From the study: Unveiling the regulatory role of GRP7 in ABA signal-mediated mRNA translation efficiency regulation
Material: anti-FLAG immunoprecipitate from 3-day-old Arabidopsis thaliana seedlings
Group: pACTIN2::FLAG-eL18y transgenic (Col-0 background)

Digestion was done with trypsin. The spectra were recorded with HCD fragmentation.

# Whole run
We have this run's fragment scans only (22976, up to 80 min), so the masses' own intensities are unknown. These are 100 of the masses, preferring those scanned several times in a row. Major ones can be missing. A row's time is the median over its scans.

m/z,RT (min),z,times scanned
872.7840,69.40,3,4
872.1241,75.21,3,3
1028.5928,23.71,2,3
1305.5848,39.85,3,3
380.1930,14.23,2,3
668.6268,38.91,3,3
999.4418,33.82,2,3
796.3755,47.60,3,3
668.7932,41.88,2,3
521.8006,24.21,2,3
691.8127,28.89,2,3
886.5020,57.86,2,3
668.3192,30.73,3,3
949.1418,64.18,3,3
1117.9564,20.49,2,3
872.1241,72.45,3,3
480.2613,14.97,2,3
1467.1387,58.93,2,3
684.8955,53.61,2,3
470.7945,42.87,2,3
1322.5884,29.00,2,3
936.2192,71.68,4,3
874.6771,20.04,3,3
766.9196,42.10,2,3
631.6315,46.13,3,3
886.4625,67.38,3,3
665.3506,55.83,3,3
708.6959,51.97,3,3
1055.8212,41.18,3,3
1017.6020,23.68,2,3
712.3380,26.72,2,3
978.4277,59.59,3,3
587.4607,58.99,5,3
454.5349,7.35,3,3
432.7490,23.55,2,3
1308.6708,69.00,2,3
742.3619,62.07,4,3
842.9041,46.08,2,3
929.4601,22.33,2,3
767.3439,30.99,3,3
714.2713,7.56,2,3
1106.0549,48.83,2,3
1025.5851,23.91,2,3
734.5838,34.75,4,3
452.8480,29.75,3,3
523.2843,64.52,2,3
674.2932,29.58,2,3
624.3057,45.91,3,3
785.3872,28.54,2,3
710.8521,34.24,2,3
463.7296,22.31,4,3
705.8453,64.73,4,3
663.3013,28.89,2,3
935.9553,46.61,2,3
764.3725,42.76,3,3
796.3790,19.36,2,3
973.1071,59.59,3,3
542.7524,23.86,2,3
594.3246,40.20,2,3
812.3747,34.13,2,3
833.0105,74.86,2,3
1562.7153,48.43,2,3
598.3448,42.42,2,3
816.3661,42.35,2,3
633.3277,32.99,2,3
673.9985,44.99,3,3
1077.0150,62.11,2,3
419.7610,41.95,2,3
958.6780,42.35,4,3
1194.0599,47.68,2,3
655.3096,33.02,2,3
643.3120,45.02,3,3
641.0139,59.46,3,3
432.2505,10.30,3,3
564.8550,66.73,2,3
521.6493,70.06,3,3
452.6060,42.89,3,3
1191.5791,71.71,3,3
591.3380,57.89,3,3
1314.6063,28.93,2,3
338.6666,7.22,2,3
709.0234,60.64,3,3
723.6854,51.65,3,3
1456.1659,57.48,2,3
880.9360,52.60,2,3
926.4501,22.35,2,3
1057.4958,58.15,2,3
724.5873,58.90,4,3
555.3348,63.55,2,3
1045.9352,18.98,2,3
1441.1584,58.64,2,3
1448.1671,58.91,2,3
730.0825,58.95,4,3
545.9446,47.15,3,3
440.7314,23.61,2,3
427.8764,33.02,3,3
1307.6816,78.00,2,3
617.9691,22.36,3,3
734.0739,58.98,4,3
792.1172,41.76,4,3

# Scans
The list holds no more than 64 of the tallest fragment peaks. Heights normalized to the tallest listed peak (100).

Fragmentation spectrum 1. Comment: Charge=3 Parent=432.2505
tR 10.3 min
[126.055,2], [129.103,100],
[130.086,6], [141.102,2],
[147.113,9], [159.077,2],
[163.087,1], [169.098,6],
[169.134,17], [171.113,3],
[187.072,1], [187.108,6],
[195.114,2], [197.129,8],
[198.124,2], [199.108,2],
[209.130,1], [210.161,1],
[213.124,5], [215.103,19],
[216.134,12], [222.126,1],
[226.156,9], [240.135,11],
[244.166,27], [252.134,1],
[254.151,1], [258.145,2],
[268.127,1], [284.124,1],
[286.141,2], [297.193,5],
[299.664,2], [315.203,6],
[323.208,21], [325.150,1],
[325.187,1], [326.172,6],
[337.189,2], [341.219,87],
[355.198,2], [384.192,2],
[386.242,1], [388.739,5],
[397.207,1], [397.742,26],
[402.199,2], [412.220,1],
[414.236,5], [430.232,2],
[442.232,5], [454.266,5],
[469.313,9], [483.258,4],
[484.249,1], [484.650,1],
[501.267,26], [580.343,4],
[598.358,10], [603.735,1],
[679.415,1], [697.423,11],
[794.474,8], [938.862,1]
Top hit: SKVDAPVEKPPK, almost certain
Annotation:
| m/z | ion |
|---|---|
| 129.103 | y1-H2O |
| 341.219 | y3 |
| 244.166 | y2 |
| 501.267 | b5 |
| 397.742 | y7++ |
| 323.208 | y3-H2O |
| 215.103 | VD internal |
| 169.134 | PV-CO internal |
| 216.134 | b2 |
| 240.135 | EK-H2O internal |
| 697.423 | y6 |
| 598.358 | y5 |
| 226.156 | y2-H2O |
| 469.313 | y4 |
| 147.113 | y1 |
| 794.474 | y7 |
| 197.129 | PV internal |
| 130.086 | y1-NH3 |
| 315.203 | b3 |
| 326.172 | PVE internal |
| 187.108 | VD-CO internal |
| 169.098 | AP internal |
| 414.236 | KVDA internal |
| 454.266 | PVEK internal |
| 388.739 | y7-H2O++ |
| 297.193 | b3-H2O |
| 580.343 | y5-H2O |
| 483.258 | b5-H2O |
| 171.113 | y3++ |
| 198.124 | b2-H2O |
| 199.108 | b2-NH3 |
| 299.664 | b6++ |
| 195.114 | PP internal |
| 141.102 | AP-CO internal |
| 159.077 | DA-CO internal |
| 286.141 | VDA internal |
| 337.189 | EKP-H2O internal |
| 258.145 | EK internal |
| 355.198 | EKP internal |
| 430.232 | b4 |
| 412.220 | b4-H2O |
| 679.415 | y6-H2O |
| 397.207 | APVE internal |
| 284.124 | DAP internal |
| 187.072 | DA internal |

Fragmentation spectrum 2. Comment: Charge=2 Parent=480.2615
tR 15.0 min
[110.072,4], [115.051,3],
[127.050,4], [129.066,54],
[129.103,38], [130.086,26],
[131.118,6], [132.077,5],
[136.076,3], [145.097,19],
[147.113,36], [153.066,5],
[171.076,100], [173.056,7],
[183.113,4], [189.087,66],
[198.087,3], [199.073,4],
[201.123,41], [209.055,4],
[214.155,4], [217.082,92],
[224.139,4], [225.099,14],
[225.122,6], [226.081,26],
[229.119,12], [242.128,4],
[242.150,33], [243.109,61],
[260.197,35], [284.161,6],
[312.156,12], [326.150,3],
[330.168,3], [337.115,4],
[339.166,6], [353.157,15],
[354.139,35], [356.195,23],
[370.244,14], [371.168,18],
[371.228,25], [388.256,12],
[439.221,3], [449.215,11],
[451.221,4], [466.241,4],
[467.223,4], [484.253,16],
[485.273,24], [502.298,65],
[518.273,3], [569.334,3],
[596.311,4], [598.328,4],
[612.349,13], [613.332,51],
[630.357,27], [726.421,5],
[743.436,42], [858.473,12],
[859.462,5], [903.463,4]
Top hit: TDLQNQLK, almost certain
Annotation:
| m/z | ion |
|---|---|
| 217.082 | b2 |
| 189.087 | a2 |
| 502.298 | y4 |
| 243.109 | QN internal |
| 613.332 | y5-NH3 |
| 743.436 | y6 |
| 201.123 | DL-CO internal |
| 129.103 | y1-H2O |
| 147.113 | y1 |
| 260.197 | y2 |
| 242.150 | LQ internal |
| 630.357 | y5 |
| 130.086 | y1-NH3 |
| 371.228 | y3-NH3 |
| 485.273 | y4-NH3 |
| 356.195 | LQN internal |
| 371.168 | QNQ internal |
| 484.253 | LQNQ internal |
| 370.244 | y3-H2O |
| 229.119 | DL internal |
| 388.256 | y3 |
| 858.473 | y7 |
| 312.156 | b3-H2O |
| 726.421 | y6-NH3 |
| 199.073 | b2-H2O |
| 214.155 | LQ-CO internal |
| 330.168 | b3 |

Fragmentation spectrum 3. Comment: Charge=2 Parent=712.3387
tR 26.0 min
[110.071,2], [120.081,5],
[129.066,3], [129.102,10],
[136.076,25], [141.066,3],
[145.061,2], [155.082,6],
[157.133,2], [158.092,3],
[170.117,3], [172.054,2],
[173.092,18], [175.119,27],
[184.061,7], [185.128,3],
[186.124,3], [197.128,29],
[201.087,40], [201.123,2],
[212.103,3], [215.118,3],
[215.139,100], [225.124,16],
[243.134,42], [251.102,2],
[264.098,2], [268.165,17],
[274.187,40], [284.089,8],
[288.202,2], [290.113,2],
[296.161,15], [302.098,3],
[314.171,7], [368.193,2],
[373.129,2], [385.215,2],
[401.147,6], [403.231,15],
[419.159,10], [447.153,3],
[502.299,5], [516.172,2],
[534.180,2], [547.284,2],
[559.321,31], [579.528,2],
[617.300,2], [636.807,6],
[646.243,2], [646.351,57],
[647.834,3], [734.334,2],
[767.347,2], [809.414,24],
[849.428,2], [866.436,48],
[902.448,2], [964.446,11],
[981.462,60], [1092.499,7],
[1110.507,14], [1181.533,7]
Top hit: ELAEDGYSGVEVR, almost certain
Annotation:
| m/z | ion |
|---|---|
| 215.139 | a2 |
| 981.462 | y9 |
| 646.351 | y6 |
| 866.436 | y8 |
| 243.134 | b2 |
| 201.087 | AE internal |
| 274.187 | y2 |
| 559.321 | y5 |
| 175.119 | y1 |
| 136.076 | imm. Y |
| 809.414 | y7 |
| 173.092 | AE-CO internal |
| 225.124 | b2-H2O |
| 403.231 | y3 |
| 296.161 | b3-H2O |
| 1110.507 | y10 |
| 284.089 | EDG-H2O internal |
| 1092.499 | y10-H2O |
| 1181.533 | y11 |
| 314.171 | b3 |
| 502.299 | y4 |
| 185.128 | LA internal |
| 158.092 | y1-NH3 |
| 302.098 | EDG internal |
| 157.133 | LA-CO internal |
| 251.102 | YS internal |
| 145.061 | SG internal |
| 385.215 | y3-H2O |

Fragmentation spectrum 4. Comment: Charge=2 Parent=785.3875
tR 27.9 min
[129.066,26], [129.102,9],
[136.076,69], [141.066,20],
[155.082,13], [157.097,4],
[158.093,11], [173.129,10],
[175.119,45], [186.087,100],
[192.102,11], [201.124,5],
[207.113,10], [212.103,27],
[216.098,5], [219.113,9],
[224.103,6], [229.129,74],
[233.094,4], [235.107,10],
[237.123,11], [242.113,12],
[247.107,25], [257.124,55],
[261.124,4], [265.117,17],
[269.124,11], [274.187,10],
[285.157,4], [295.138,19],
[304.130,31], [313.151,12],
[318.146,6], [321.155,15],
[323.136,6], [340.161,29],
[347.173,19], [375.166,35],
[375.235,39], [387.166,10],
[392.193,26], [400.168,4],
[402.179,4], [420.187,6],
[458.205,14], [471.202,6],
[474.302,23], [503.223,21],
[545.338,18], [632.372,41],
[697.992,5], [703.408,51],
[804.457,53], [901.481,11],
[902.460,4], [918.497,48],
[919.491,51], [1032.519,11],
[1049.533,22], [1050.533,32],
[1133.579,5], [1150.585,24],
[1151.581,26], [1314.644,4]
Top hit: AGGAYTMNTASAVTVR, almost certain
Annotation:
| m/z | ion |
|---|---|
| 186.087 | b3 |
| 229.129 | a4 |
| 136.076 | imm. Y |
| 257.124 | b4 |
| 804.457 | y8 |
| 703.408 | y7 |
| 918.497 | y9 |
| 175.119 | y1 |
| 632.372 | y6 |
| 375.235 | y3 |
| 392.193 | a5 |
| 1151.581 | y11 13C |
| 129.066 | b2 |
| 247.107 | YT-H2O internal |
| 1150.585 | y11 |
| 474.302 | y4 |
| 1049.533 | y10 |
| 503.223 | b6-H2O |
| 545.338 | y5 |
| 265.117 | YT internal |
| 901.481 | y9-NH3 |
| 1032.519 | y10-NH3 |
| 158.093 | a3 |
| 237.123 | YT-CO internal |
| 235.107 | AY internal |
| 207.113 | AY-CO internal |
| 274.187 | y2 |
| 173.129 | VT-CO internal |
| 420.187 | b5 |
| 216.098 | NT internal |
| 201.124 | VT internal |
| 233.094 | TM internal |
| 402.179 | b5-H2O |

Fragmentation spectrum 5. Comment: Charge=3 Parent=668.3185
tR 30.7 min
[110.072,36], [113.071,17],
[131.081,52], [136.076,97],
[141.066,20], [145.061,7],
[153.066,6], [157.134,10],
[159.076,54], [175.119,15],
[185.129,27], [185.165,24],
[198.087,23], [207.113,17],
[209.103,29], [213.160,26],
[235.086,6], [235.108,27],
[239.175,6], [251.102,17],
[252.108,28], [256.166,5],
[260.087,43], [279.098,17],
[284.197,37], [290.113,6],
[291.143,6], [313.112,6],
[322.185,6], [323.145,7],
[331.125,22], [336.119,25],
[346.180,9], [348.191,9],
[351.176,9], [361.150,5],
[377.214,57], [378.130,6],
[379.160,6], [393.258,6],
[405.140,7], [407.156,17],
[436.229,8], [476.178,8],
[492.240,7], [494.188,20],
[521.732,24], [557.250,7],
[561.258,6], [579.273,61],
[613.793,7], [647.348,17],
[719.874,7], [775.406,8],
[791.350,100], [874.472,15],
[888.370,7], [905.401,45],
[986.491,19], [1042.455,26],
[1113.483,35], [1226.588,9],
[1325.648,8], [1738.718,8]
Top hit: ASGDYAIVIAHNPDSDTTR, almost certain
Annotation:
| m/z | ion |
|---|---|
| 791.350 | y7 |
| 136.076 | imm. Y |
| 579.273 | y5 |
| 377.214 | y3 |
| 159.076 | b2 |
| 131.081 | a2 |
| 905.401 | y8 |
| 260.087 | SGD internal |
| 284.197 | AIV internal |
| 110.072 | imm. H |
| 1113.483 | y10 |
| 209.103 | AH internal |
| 252.108 | HN internal |
| 185.129 | AI internal |
| 235.108 | YA internal |
| 213.160 | IV internal |
| 1042.455 | y9 |
| 336.119 | GDY internal |
| 521.732 | y9++ |
| 185.165 | IV-CO internal |
| 198.087 | b3-H2O |
| 331.125 | b4 |
| 141.066 | b2-H2O |
| 494.188 | b5 |
| 407.156 | GDYA internal |
| 279.098 | DY internal |
| 251.102 | DY-CO internal |
| 207.113 | YA-CO internal |
| 175.119 | y1 |
| 157.134 | AI-CO internal |
| 348.191 | YAI internal |
| 476.178 | b5-H2O |
| 436.229 | IAHN internal |
| 1325.648 | y12 |
| 323.145 | AHN internal |
| 613.793 | y11++ |
| 719.874 | y13++ |
| 145.061 | SG internal |
| 557.250 | y10++ |
| 492.240 | y4 |
| 888.370 | y8-NH3 |
| 561.258 | y5-H2O |
| 313.112 | b4-H2O |
| 322.185 | IAH internal |

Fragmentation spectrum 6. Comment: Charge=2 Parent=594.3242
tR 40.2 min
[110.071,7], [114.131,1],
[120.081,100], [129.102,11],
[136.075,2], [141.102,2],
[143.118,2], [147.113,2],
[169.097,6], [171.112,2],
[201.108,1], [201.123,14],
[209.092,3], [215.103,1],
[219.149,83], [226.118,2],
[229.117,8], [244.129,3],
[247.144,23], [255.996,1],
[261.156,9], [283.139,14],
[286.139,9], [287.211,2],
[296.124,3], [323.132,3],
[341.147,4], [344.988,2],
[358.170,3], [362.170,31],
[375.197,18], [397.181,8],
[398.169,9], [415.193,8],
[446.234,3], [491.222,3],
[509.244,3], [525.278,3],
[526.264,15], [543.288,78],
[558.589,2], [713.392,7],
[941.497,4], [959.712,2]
Top hit: FVDIGIPANNK, almost certain
Annotation:
| m/z | ion |
|---|---|
| 120.081 | imm. F |
| 219.149 | a2 |
| 543.288 | y5 |
| 362.170 | b3 |
| 247.144 | b2 |
| 375.197 | y3 |
| 526.264 | y5-NH3 |
| 283.139 | PAN internal |
| 201.123 | DI-CO internal |
| 129.102 | y1-H2O |
| 261.156 | y2 |
| 286.139 | DIG internal |
| 229.117 | DI internal |
| 397.181 | PANN internal |
| 713.392 | y7 |
| 169.097 | PA internal |
| 941.497 | y9 |
| 446.234 | y4 |
| 358.170 | y3-NH3 |
| 244.129 | y2-NH3 |
| 141.102 | PA-CO internal |
| 143.118 | IG-CO internal |
| 147.113 | y1 |
| 171.112 | IG internal |
| 215.103 | VD internal |

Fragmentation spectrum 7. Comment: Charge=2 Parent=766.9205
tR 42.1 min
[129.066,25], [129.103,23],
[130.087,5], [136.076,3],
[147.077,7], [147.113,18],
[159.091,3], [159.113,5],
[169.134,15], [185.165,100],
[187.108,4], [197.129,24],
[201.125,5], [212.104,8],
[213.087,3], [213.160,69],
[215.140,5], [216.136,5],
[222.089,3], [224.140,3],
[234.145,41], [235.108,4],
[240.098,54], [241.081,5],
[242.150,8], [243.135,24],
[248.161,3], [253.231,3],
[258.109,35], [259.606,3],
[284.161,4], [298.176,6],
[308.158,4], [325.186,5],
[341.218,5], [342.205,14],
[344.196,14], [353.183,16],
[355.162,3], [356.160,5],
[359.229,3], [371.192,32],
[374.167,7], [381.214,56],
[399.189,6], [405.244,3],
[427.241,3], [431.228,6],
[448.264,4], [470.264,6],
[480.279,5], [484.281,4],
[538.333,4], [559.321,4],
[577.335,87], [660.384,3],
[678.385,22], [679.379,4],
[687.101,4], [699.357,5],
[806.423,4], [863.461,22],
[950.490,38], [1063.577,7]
Top hit: VLEQLSGQTPVFSK, almost certain
Annotation:
| m/z | ion |
|---|---|
| 185.165 | a2 |
| 577.335 | y5 |
| 213.160 | b2 |
| 381.214 | y3 |
| 240.098 | EQ-H2O internal |
| 234.145 | y2 |
| 950.490 | y9 |
| 258.109 | EQ internal |
| 371.192 | LEQ internal |
| 197.129 | PV internal |
| 243.135 | LE internal |
| 129.103 | y1-H2O |
| 863.461 | y8 |
| 678.385 | y6 |
| 147.113 | y1 |
| 353.183 | LEQ-H2O internal |
| 169.134 | PV-CO internal |
| 344.196 | PVF internal |
| 342.205 | b3 |
| 242.150 | QL internal |
| 374.167 | SGQT internal |
| 1063.577 | y10 |
| 470.264 | b4 |
| 431.228 | PVFS internal |
| 298.176 | TPV internal |
| 216.136 | y2-H2O |
| 130.087 | y1-NH3 |
| 480.279 | y4 |
| 201.125 | LS internal |
| 215.140 | LE-CO internal |
| 484.281 | LEQL internal |
| 559.321 | y5-H2O |
| 235.108 | FS internal |

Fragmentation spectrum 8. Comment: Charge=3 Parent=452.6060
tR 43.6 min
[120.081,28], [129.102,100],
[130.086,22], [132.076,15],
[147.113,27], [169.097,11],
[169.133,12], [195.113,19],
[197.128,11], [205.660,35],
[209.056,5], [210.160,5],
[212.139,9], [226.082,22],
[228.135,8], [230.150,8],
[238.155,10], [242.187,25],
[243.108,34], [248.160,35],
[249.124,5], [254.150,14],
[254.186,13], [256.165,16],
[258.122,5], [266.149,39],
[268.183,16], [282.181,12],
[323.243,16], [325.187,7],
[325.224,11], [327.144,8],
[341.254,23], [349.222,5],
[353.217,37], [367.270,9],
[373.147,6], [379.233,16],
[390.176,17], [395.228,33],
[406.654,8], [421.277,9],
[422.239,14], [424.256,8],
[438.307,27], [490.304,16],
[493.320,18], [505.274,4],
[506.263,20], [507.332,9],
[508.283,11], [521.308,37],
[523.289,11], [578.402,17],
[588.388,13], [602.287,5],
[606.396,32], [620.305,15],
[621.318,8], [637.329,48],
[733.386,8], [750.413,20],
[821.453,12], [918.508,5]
Top hit: LKVPPALNQFTK, almost certain
Annotation:
| m/z | ion |
|---|---|
| 129.102 | y1-H2O |
| 637.329 | y5 |
| 266.149 | PPA internal |
| 248.160 | y2 |
| 243.108 | NQ internal |
| 395.228 | y3 |
| 606.396 | b6 |
| 120.081 | imm. F |
| 438.307 | b4 |
| 147.113 | y1 |
| 242.187 | b2 |
| 341.254 | b3 |
| 130.086 | y1-NH3 |
| 506.263 | y4-NH3 |
| 750.413 | y6 |
| 195.113 | PP internal |
| 578.402 | a6 |
| 390.176 | NQF internal |
| 323.243 | b3-H2O |
| 268.183 | b5++ |
| 379.233 | PPAL internal |
| 620.305 | y5-NH3 |
| 588.388 | b6-H2O |
| 169.133 | VP-CO internal |
| 282.181 | PAL internal |
| 821.453 | y7 |
| 197.128 | VP internal |
| 169.097 | PA internal |
| 325.224 | KVP internal |
| 508.283 | y9++ |
| 523.289 | y4 |
| 421.277 | b4-NH3 |
| 228.135 | LN internal |
| 733.386 | y6-NH3 |
| 230.150 | y2-H2O |
| 918.508 | y8 |
| 249.124 | FT internal |
| 505.274 | y4-H2O |

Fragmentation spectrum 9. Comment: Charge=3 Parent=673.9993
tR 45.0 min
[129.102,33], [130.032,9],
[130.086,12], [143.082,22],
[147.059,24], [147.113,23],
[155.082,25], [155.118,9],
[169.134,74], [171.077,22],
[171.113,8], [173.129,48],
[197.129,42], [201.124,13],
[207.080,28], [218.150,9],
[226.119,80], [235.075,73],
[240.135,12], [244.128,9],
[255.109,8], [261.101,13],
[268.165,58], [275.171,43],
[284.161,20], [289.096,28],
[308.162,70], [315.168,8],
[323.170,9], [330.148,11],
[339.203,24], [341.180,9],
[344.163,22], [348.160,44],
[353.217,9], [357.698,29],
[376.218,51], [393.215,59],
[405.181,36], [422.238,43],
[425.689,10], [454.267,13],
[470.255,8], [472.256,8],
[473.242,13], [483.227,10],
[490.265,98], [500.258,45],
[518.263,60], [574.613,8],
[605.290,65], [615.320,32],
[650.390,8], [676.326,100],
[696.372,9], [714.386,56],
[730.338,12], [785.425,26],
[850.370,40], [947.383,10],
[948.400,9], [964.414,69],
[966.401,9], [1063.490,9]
Top hit: M[+15.9949]SLGLPVAATVNC[+71.0371]ADNTGAK, highly likely
Annotation:
| m/z | ion |
|---|---|
| 676.326 | y7 |
| 490.265 | y5 |
| 226.119 | AAT-H2O internal |
| 169.134 | PV-CO internal |
| 235.075 | b2 |
| 964.414 | y9 |
| 605.290 | y6 |
| 518.263 | b5 |
| 268.165 | GLP internal |
| 714.386 | b7 |
| 376.218 | y4 |
| 500.258 | b5-H2O |
| 348.160 | b3 |
| 275.171 | y3 |
| 197.129 | PV internal |
| 850.370 | y8 |
| 405.181 | b4 |
| 129.102 | y1-H2O |
| 615.320 | b6 |
| 289.096 | NC[+71.0371] internal |
| 207.080 | a2 |
| 785.425 | b8 |
| 339.203 | PVAA internal |
| 147.113 | y1 |
| 171.077 | b2-CH4SO |
| 143.082 | AA internal |
| 284.161 | b3-CH4SO |
| 261.101 | NC[+71.0371]-CO internal |
| 201.124 | y2-NH3 |
| 473.242 | y5-NH3 |
| 454.267 | b5-CH4SO |
| 130.086 | y1-NH3 |
| 330.148 | b3-H2O |
| 425.689 | y8++ |
| 947.383 | y9-NH3 |
| 244.128 | AAT internal |
| 341.180 | b4-CH4SO |
| 1063.490 | y10 |
| 218.150 | y2 |
| 696.372 | b7-H2O |
| 315.168 | TVN internal |
| 650.390 | b7-CH4SO |
| 472.256 | y5-H2O |
| 171.113 | LG internal |

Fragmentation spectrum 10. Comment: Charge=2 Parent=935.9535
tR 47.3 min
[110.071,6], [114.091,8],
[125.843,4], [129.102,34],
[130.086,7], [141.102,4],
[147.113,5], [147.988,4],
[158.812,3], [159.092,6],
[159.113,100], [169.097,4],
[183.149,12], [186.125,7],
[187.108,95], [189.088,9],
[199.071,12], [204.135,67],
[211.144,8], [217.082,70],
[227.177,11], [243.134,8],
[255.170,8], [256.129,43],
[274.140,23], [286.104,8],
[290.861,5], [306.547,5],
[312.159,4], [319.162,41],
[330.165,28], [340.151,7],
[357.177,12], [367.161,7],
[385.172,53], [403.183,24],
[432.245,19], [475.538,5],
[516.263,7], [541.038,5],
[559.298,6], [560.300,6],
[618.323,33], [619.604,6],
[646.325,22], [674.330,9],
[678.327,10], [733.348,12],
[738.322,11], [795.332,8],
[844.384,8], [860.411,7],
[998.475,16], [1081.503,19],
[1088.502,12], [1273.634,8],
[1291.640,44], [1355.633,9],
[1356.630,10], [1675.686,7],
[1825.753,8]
Top hit: SVSELPIM[+15.9949]HQDWLN[+0.9840]GK, almost certain
Annotation:
| m/z | ion |
|---|---|
| 159.113 | a2 |
| 187.108 | b2 |
| 217.082 | SE internal |
| 204.135 | y2 |
| 385.172 | b4-H2O |
| 1291.640 | y11-CH4SO |
| 256.129 | b3-H2O |
| 319.162 | y3 |
| 129.102 | y1-H2O |
| 618.323 | y5 |
| 330.165 | SEL internal |
| 403.183 | b4 |
| 274.140 | b3 |
| 646.325 | y11-CH4SO++ |
| 432.245 | y4 |
| 1081.503 | y9-CH4SO |
| 998.475 | y8 |
| 199.071 | SE-H2O internal |
| 183.149 | LP-CO internal |
| 733.348 | y6 |
| 738.322 | PIM[+15.9949]HQD internal |
| 1356.630 | y11 13C |
| 678.327 | y11++ |
| 1355.633 | y11 |
| 189.088 | SE-CO internal |
| 211.144 | LP internal |
| 844.384 | y7-NH3 |
| 243.134 | EL internal |
| 516.263 | b5 |
| 186.125 | y2-H2O |
| 130.086 | y1-NH3 |
| 159.092 | imm. W |
| 110.071 | imm. H |
| 147.113 | y1 |
| 169.097 | b2-H2O |

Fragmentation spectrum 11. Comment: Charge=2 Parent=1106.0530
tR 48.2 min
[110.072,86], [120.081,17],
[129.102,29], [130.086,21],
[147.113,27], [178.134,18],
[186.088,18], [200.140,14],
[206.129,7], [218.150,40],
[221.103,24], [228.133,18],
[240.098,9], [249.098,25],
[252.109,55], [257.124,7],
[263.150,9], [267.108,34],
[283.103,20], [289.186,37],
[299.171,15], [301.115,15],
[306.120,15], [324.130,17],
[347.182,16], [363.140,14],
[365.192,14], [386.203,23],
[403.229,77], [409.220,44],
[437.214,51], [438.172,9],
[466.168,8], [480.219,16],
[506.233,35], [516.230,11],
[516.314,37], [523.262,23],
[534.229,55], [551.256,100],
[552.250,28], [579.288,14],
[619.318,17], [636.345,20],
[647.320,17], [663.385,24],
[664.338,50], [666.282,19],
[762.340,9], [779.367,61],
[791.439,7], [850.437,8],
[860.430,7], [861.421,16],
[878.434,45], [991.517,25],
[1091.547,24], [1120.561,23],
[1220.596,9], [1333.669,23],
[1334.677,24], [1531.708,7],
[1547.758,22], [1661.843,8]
Top hit: LGEHNIDVLEGNEQFINAAK, almost certain
Annotation:
| m/z | ion |
|---|---|
| 551.256 | b5 |
| 110.072 | imm. H |
| 403.229 | y4 |
| 779.367 | b7 |
| 252.109 | HN internal |
| 534.229 | b5-NH3 |
| 437.214 | b4 |
| 664.338 | b6 |
| 878.434 | b8 |
| 409.220 | a4 |
| 218.150 | y2 |
| 516.314 | y5 |
| 289.186 | y3 |
| 267.108 | EH internal |
| 129.102 | y1-H2O |
| 147.113 | y1 |
| 991.517 | b9 |
| 249.098 | EH-H2O internal |
| 1091.547 | y10 |
| 1334.677 | y12 13C |
| 663.385 | y6 |
| 1333.669 | y12 |
| 386.203 | y4-NH3 |
| 1120.561 | b10 |
| 523.262 | a5 |
| 1547.758 | y14 |
| 130.086 | y1-NH3 |
| 283.103 | EGN-H2O internal |
| 636.345 | a6 |
| 228.133 | NI internal |
| 186.088 | NA internal |
| 120.081 | imm. F |
| 647.320 | b6-NH3 |
| 324.130 | GEH internal |
| 480.219 | HNID internal |
| 306.120 | GEH-H2O internal |
| 301.115 | EGN internal |
| 299.171 | INA internal |
| 365.192 | HNI internal |
| 200.140 | y2-H2O |
| 762.340 | b7-NH3 |
| 438.172 | GEHN internal |
| 1220.596 | y11 |
| 850.437 | a8 |
| 860.430 | b8-H2O |
| 791.439 | y7 |
| 1531.708 | b14-NH3 |
| 257.124 | NAA internal |

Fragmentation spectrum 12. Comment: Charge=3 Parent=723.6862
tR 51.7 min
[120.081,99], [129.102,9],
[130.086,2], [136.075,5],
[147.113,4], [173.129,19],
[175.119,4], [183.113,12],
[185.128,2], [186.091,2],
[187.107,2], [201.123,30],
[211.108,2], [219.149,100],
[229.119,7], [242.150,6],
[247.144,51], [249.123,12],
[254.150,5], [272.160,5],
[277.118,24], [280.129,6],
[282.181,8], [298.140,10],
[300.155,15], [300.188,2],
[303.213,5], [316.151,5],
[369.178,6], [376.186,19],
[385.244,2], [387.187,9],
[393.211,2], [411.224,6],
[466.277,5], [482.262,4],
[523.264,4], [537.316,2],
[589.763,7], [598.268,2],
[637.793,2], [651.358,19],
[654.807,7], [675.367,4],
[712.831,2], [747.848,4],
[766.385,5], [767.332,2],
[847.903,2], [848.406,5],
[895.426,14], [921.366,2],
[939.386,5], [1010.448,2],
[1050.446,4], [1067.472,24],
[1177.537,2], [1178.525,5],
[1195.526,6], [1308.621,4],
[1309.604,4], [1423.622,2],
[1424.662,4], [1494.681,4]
Top hit: VFEVSLADLQGDEDNAYRK, almost certain
Annotation:
| m/z | ion |
|---|---|
| 219.149 | a2 |
| 120.081 | imm. F |
| 247.144 | b2 |
| 201.123 | SL internal |
| 1067.472 | y9 |
| 277.118 | FE internal |
| 173.129 | SL-CO internal |
| 376.186 | b3 |
| 651.358 | y5 |
| 300.155 | LAD internal |
| 895.426 | y7 |
| 249.123 | FE-CO internal |
| 183.113 | SL-H2O internal |
| 298.140 | EVS-H2O internal |
| 387.187 | SLAD internal |
| 129.102 | y1-H2O |
| 229.119 | EV internal |
| 654.807 | y11++ |
| 589.763 | y10-NH3++ |
| 242.150 | LQ internal |
| 1195.526 | y10 |
| 136.075 | imm. Y |
| 254.150 | SLA-H2O internal |
| 466.277 | y3 |
| 272.160 | SLA internal |
| 316.151 | EVS internal |
| 303.213 | y2 |
| 766.385 | y6 |
| 675.367 | b6 |
| 1308.621 | y11 |
| 147.113 | y1 |
| 1050.446 | y9-NH3 |
| 1494.681 | y13 |
| 747.848 | y13++ |
| 211.108 | EV-H2O internal |
| 847.903 | y15++ |
| 1010.448 | y8 |
| 185.128 | LA internal |
| 130.086 | y1-NH3 |
| 537.316 | y4 |
| 187.107 | VS internal |
| 598.268 | y10++ |
| 1177.537 | y10-H2O |

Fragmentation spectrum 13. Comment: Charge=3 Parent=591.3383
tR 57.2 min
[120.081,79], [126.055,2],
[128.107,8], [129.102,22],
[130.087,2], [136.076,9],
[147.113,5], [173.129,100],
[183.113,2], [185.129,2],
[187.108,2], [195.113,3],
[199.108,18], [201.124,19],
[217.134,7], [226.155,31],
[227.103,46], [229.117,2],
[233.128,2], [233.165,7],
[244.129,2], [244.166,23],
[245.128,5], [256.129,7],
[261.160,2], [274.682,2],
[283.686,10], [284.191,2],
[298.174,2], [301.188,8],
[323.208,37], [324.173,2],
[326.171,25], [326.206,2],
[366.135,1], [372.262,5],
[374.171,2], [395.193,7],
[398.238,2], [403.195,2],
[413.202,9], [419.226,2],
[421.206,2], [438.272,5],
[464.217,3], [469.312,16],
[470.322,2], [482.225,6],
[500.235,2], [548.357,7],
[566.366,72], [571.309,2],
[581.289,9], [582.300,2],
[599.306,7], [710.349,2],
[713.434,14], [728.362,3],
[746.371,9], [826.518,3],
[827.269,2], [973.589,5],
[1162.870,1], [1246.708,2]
Top hit: TVPEVSSVFIFPPKPK, almost certain
Annotation:
| m/z | ion |
|---|---|
| 173.129 | a2 |
| 120.081 | imm. F |
| 566.366 | y5 |
| 227.103 | PE internal |
| 323.208 | PPK internal |
| 226.155 | y2-H2O |
| 326.171 | VPE internal |
| 244.166 | y2 |
| 129.102 | y1-H2O |
| 201.124 | b2 |
| 199.108 | PE-CO internal |
| 469.312 | y4 |
| 713.434 | y6 |
| 283.686 | y5++ |
| 413.202 | PEVS internal |
| 599.306 | PEVSSV internal |
| 217.134 | FP-CO internal |
| 233.165 | FI-CO internal |
| 973.589 | y8 |
| 147.113 | y1 |
| 245.128 | FP internal |
| 372.262 | y3 |
| 195.113 | PP internal |
| 826.518 | y7 |
| 130.087 | y1-NH3 |
| 261.160 | FI internal |
| 1246.708 | y11 |
| 298.174 | b3 |
| 183.113 | b2-H2O |
| 500.235 | PEVSS internal |
| 421.206 | SSVF internal |
| 187.108 | VS internal |
| 229.117 | EV internal |

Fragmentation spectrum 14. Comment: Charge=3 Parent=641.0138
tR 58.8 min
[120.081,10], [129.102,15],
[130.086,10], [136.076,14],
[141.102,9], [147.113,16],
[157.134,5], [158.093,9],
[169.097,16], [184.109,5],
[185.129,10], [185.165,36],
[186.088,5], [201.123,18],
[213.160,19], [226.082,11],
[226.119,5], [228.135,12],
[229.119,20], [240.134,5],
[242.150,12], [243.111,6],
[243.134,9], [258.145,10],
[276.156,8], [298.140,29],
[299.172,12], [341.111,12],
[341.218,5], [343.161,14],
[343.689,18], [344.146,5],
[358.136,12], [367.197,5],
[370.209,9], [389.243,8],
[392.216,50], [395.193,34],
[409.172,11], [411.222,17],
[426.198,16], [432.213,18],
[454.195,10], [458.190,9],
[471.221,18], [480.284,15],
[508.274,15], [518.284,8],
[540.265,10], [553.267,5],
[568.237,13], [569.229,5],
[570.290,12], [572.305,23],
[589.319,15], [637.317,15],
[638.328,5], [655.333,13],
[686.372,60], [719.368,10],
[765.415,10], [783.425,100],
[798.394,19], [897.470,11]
Top hit: VLQNDIDLLNPPAELEK, almost certain
Annotation:
| m/z | ion |
|---|---|
| 783.425 | y7 |
| 686.372 | y6 |
| 392.216 | y7++ |
| 185.165 | a2 |
| 395.193 | PPAE internal |
| 298.140 | PAE internal |
| 229.119 | DI internal |
| 798.394 | b7 |
| 213.160 | b2 |
| 343.689 | y6++ |
| 471.221 | LQND internal |
| 201.123 | DI-CO internal |
| 411.222 | PAEL internal |
| 169.097 | PA internal |
| 147.113 | y1 |
| 589.319 | y5 |
| 129.102 | y1-H2O |
| 637.317 | PPAELE internal |
| 508.274 | PPAEL internal |
| 343.161 | NDI internal |
| 242.150 | LQ internal |
| 358.136 | QND internal |
| 570.290 | b5 |
| 228.135 | LN internal |
| 897.470 | y8 |
| 540.265 | PAELE internal |
| 258.145 | y2-H2O |
| 765.415 | y7-H2O |
| 130.086 | y1-NH3 |
| 458.190 | NDID internal |
| 243.134 | EL internal |
| 141.102 | PA-CO internal |
| 518.284 | y4 |
| 276.156 | y2 |
| 389.243 | y3 |
| 243.111 | QN internal |
| 344.146 | DID internal |
| 341.218 | b3 |
| 553.267 | b5-NH3 |

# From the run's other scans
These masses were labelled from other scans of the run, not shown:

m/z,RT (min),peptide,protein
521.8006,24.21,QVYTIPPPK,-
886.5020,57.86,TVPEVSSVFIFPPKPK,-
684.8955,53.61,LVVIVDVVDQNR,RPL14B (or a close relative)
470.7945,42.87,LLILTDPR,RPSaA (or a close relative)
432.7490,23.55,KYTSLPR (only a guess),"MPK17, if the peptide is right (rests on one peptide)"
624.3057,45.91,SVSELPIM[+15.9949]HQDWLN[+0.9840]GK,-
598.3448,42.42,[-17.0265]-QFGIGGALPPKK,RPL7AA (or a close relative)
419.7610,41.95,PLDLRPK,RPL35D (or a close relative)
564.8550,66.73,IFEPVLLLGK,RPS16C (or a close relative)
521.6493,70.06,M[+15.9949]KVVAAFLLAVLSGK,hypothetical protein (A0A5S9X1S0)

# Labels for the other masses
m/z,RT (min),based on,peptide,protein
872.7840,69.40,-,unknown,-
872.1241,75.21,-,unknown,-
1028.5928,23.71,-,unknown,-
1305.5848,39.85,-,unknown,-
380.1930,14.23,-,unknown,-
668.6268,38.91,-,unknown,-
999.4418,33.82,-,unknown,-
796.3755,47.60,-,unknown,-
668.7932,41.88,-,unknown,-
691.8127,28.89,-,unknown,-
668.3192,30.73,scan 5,ASGDYAIVIAHNPDSDTTR,RPL8A
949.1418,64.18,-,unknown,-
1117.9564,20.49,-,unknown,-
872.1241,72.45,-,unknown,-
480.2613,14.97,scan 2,TDLQNQLK,RPL35D
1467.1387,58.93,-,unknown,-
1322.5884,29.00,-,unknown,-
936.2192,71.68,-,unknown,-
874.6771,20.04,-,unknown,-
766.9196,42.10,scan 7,VLEQLSGQTPVFSK,RPL11A (or a close relative)
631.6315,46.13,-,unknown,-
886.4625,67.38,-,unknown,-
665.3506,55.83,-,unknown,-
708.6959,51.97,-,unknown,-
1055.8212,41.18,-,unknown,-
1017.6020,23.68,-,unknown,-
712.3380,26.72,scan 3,ELAEDGYSGVEVR,RPS3A (or a close relative)
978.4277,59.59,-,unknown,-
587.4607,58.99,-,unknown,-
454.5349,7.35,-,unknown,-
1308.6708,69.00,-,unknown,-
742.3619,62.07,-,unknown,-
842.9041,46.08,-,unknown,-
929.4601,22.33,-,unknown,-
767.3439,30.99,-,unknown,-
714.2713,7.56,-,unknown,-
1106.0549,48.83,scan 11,LGEHNIDVLEGNEQFINAAK,"Trypsin (P00761) of Sus scrofa, a contaminant"
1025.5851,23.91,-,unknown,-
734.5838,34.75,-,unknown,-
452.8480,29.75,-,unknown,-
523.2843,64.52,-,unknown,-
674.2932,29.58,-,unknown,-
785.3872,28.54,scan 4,AGGAYTMNTASAVTVR,RPL37AC (or a close relative)
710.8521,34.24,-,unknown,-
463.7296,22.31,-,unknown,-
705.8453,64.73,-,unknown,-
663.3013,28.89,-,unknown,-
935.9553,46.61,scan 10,SVSELPIM[+15.9949]HQDWLN[+0.9840]GK,-
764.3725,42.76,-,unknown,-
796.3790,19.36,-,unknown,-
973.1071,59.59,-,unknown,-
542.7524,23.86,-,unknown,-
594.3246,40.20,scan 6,FVDIGIPANNK,RPSaA (or a close relative)
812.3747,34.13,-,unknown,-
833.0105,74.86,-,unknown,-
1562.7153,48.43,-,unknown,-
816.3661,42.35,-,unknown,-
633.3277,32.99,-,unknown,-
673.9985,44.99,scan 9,M[+15.9949]SLGLPVAATVNC[+71.0371]ADNTGAK,RPL23A
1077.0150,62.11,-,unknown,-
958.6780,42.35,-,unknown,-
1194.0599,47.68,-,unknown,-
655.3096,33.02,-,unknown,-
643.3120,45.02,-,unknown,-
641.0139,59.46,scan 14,VLQNDIDLLNPPAELEK,RPS27A (or a close relative)
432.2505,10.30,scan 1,SKVDAPVEKPPK,RPL6B (or a close relative)
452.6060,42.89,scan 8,LKVPPALNQFTK,RPL7AA (or a close relative)
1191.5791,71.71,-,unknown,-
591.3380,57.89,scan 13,TVPEVSSVFIFPPKPK,-
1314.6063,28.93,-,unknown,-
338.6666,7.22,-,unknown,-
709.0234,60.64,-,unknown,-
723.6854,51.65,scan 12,VFEVSLADLQGDEDNAYRK,RPS3AA
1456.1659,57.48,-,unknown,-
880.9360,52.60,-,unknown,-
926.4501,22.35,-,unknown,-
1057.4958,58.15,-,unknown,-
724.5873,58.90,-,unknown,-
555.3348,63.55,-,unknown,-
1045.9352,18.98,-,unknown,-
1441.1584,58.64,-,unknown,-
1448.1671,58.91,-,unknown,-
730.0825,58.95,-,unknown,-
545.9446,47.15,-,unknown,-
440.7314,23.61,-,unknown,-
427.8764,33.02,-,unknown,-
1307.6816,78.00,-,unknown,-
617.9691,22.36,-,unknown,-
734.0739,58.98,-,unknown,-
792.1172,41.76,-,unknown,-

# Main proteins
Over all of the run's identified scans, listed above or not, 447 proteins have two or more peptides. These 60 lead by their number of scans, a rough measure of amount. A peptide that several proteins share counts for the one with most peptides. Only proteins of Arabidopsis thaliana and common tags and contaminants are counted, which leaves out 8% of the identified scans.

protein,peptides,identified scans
"Large ribosomal subunit protein uL3z (ARP1, P17094)",35,111
"Large ribosomal subunit protein uL4y (RPL4D, P49691)",31,91
"Keratin, type II cytoskeletal 1 (KRT1, P04264, Homo sapiens), a common contaminant",39,78
"Large ribosomal subunit protein uL18z (RPL5A, Q8LBI1)",28,77
"Large ribosomal subunit protein eL6y (RPL6B, Q9C9C6) (or a close relative)",40,76
"Large ribosomal subunit protein uL6z/uL6y (RPL9B, P49209)",18,71
"Small ribosomal subunit protein eS4z (RPS4A, Q93VH9) (or a close relative)",25,69
"Large ribosomal subunit protein eL8z (RPL7AA, P49692)",20,67
"Large ribosomal subunit protein uL10y (RPP0B, Q42112)",25,63
"Small ribosomal subunit protein eS8z (RPS8A, Q93VG5)",22,61
"Keratin, type I cytoskeletal 9 (KRT9, P35527, Homo sapiens), a common contaminant",32,59
"Keratin, type II cytoskeletal 2 epidermal (KRT2, P35908, Homo sapiens), a common contaminant",36,57
"Keratin, type I cytoskeletal 10 (KRT10, P13645, Homo sapiens), a common contaminant",34,57
"Large ribosomal subunit protein uL2z (RPL8A, P46286)",22,55
"Trypsin (P00761, Sus scrofa), a common contaminant",12,55
"Large ribosomal subunit protein eL18y (RPL18B, P42791)",21,53
"Small ribosomal subunit protein eS6y (RPS6B, P51430)",20,53
"Large ribosomal subunit protein eL20y (RPL18AB, P51418)",19,53
"Small ribosomal subunit protein eS1z (RPS3AA, Q9CAV0)",24,49
"Small ribosomal subunit protein uS3z (RPS3A, Q9SIP7)",21,48
"Large ribosomal subunit protein eL14y (RPL14B, Q9T043)",16,48
"Large ribosomal subunit protein uL30y (RPL7B, P60040)",25,47
"Small ribosomal subunit protein uS5y/uS5u/uS5v (RPS2B, Q93VB8) (or a close relative)",17,45
"Small ribosomal subunit protein uS2z (RPSaA, Q08682)",14,45
"Large ribosomal subunit protein eL13z (RPL13B, P41127)",24,44
"hypothetical protein (AT9943_LOCUS7855, A0A5S9X1S0)",14,44
"Small ribosomal subunit protein RACK1z (RACK1A, O24456)",22,43
"Ribulose bisphosphate carboxylase large chain (rbcL, O03042)",23,42
"Nitrilase 1 (NIT1, P32961)",18,42
"Glyceraldehyde-3-phosphate dehydrogenase GAPC2, cytosolic (GAPC2, Q9FX54)",20,41
"Large ribosomal subunit protein uL14x/uL14z/uL14y (RPL23A, P49690)",15,41
"Small ribosomal subunit protein uS4z (RPS9B, Q9LXG1)",15,41
"Large ribosomal subunit protein uL23z (RPL23AA, Q8LD46) (or a close relative)",16,39
"Small ribosomal subunit protein uS17z (RPS11A, P16181)",16,39
"Large ribosomal subunit protein eL22z (RPL22B, Q9M9W1)",14,38
"Glycine dehydrogenase (decarboxylating) 1, mitochondrial (GLDP1, Q94B78)",28,37
"Fructose-bisphosphate aldolase 8, cytosolic (FBA8, Q9LF98)",26,37
"Small ribosomal subunit protein uS11z (RPS14A, Q9SIH0)",13,37
"Large ribosomal subunit protein eL32y (RPL32B, Q9FHG2)",12,36
"Small ribosomal subunit protein uS7z (RPS5A, Q9ZUT9)",12,36
"Small ribosomal subunit protein uS13z/uS13y/uS13x (RPS18A, P34788)",12,36
"Large ribosomal subunit protein eL21z/eL21y (RPL21A, Q43291) (or a close relative)",17,35
"Large ribosomal subunit protein eL27x (RPL27C, P51419)",12,35
"Large ribosomal subunit protein uL5z (RPL11A, P42795) (or a close relative)",12,34
"Phosphoserine aminotransferase 1, chloroplastic (PSAT1, Q96255)",20,33
"Elongation factor Tu, chloroplastic (TUFA, P17745)",19,33
"12S seed storage protein CRC (CRC, Q96318)",22,32
"Large ribosomal subunit protein uL29w (RPL35D, Q9LZ41)",13,32
"Large ribosomal subunit protein uL22z (RPL17A, Q93VI3)",13,32
"Small ribosomal subunit protein eS17z (RPS17A, P49205) (or a close relative)",13,32
"Large ribosomal subunit protein uL11z (RPL12A, P50883)",11,32
"Small ribosomal subunit protein uS19u (RPS15A, Q08112)",8,32
"Large ribosomal subunit protein eL6z (RPL6A, Q9FZ76)",15,31
"Small ribosomal subunit protein uS15z (RPS13A, P59223)",15,31
"12S seed storage protein CRA1 (CRA1, P15455)",19,30
"Small ribosomal subunit protein uS9z (RPS16A, Q9SK22)",11,29
"Large ribosomal subunit protein uL15y (RPL27AB, Q9LR33)",11,29
"Small ribosomal subunit protein uS8z/uS8w (RPS15AA, P42798)",10,29
"Glyceraldehyde-3-phosphate dehydrogenase GAPA1, chloroplastic (GAPA1, P25856)",19,28
"Small ribosomal subunit protein eS7y (RPS7B, Q9M885)",18,28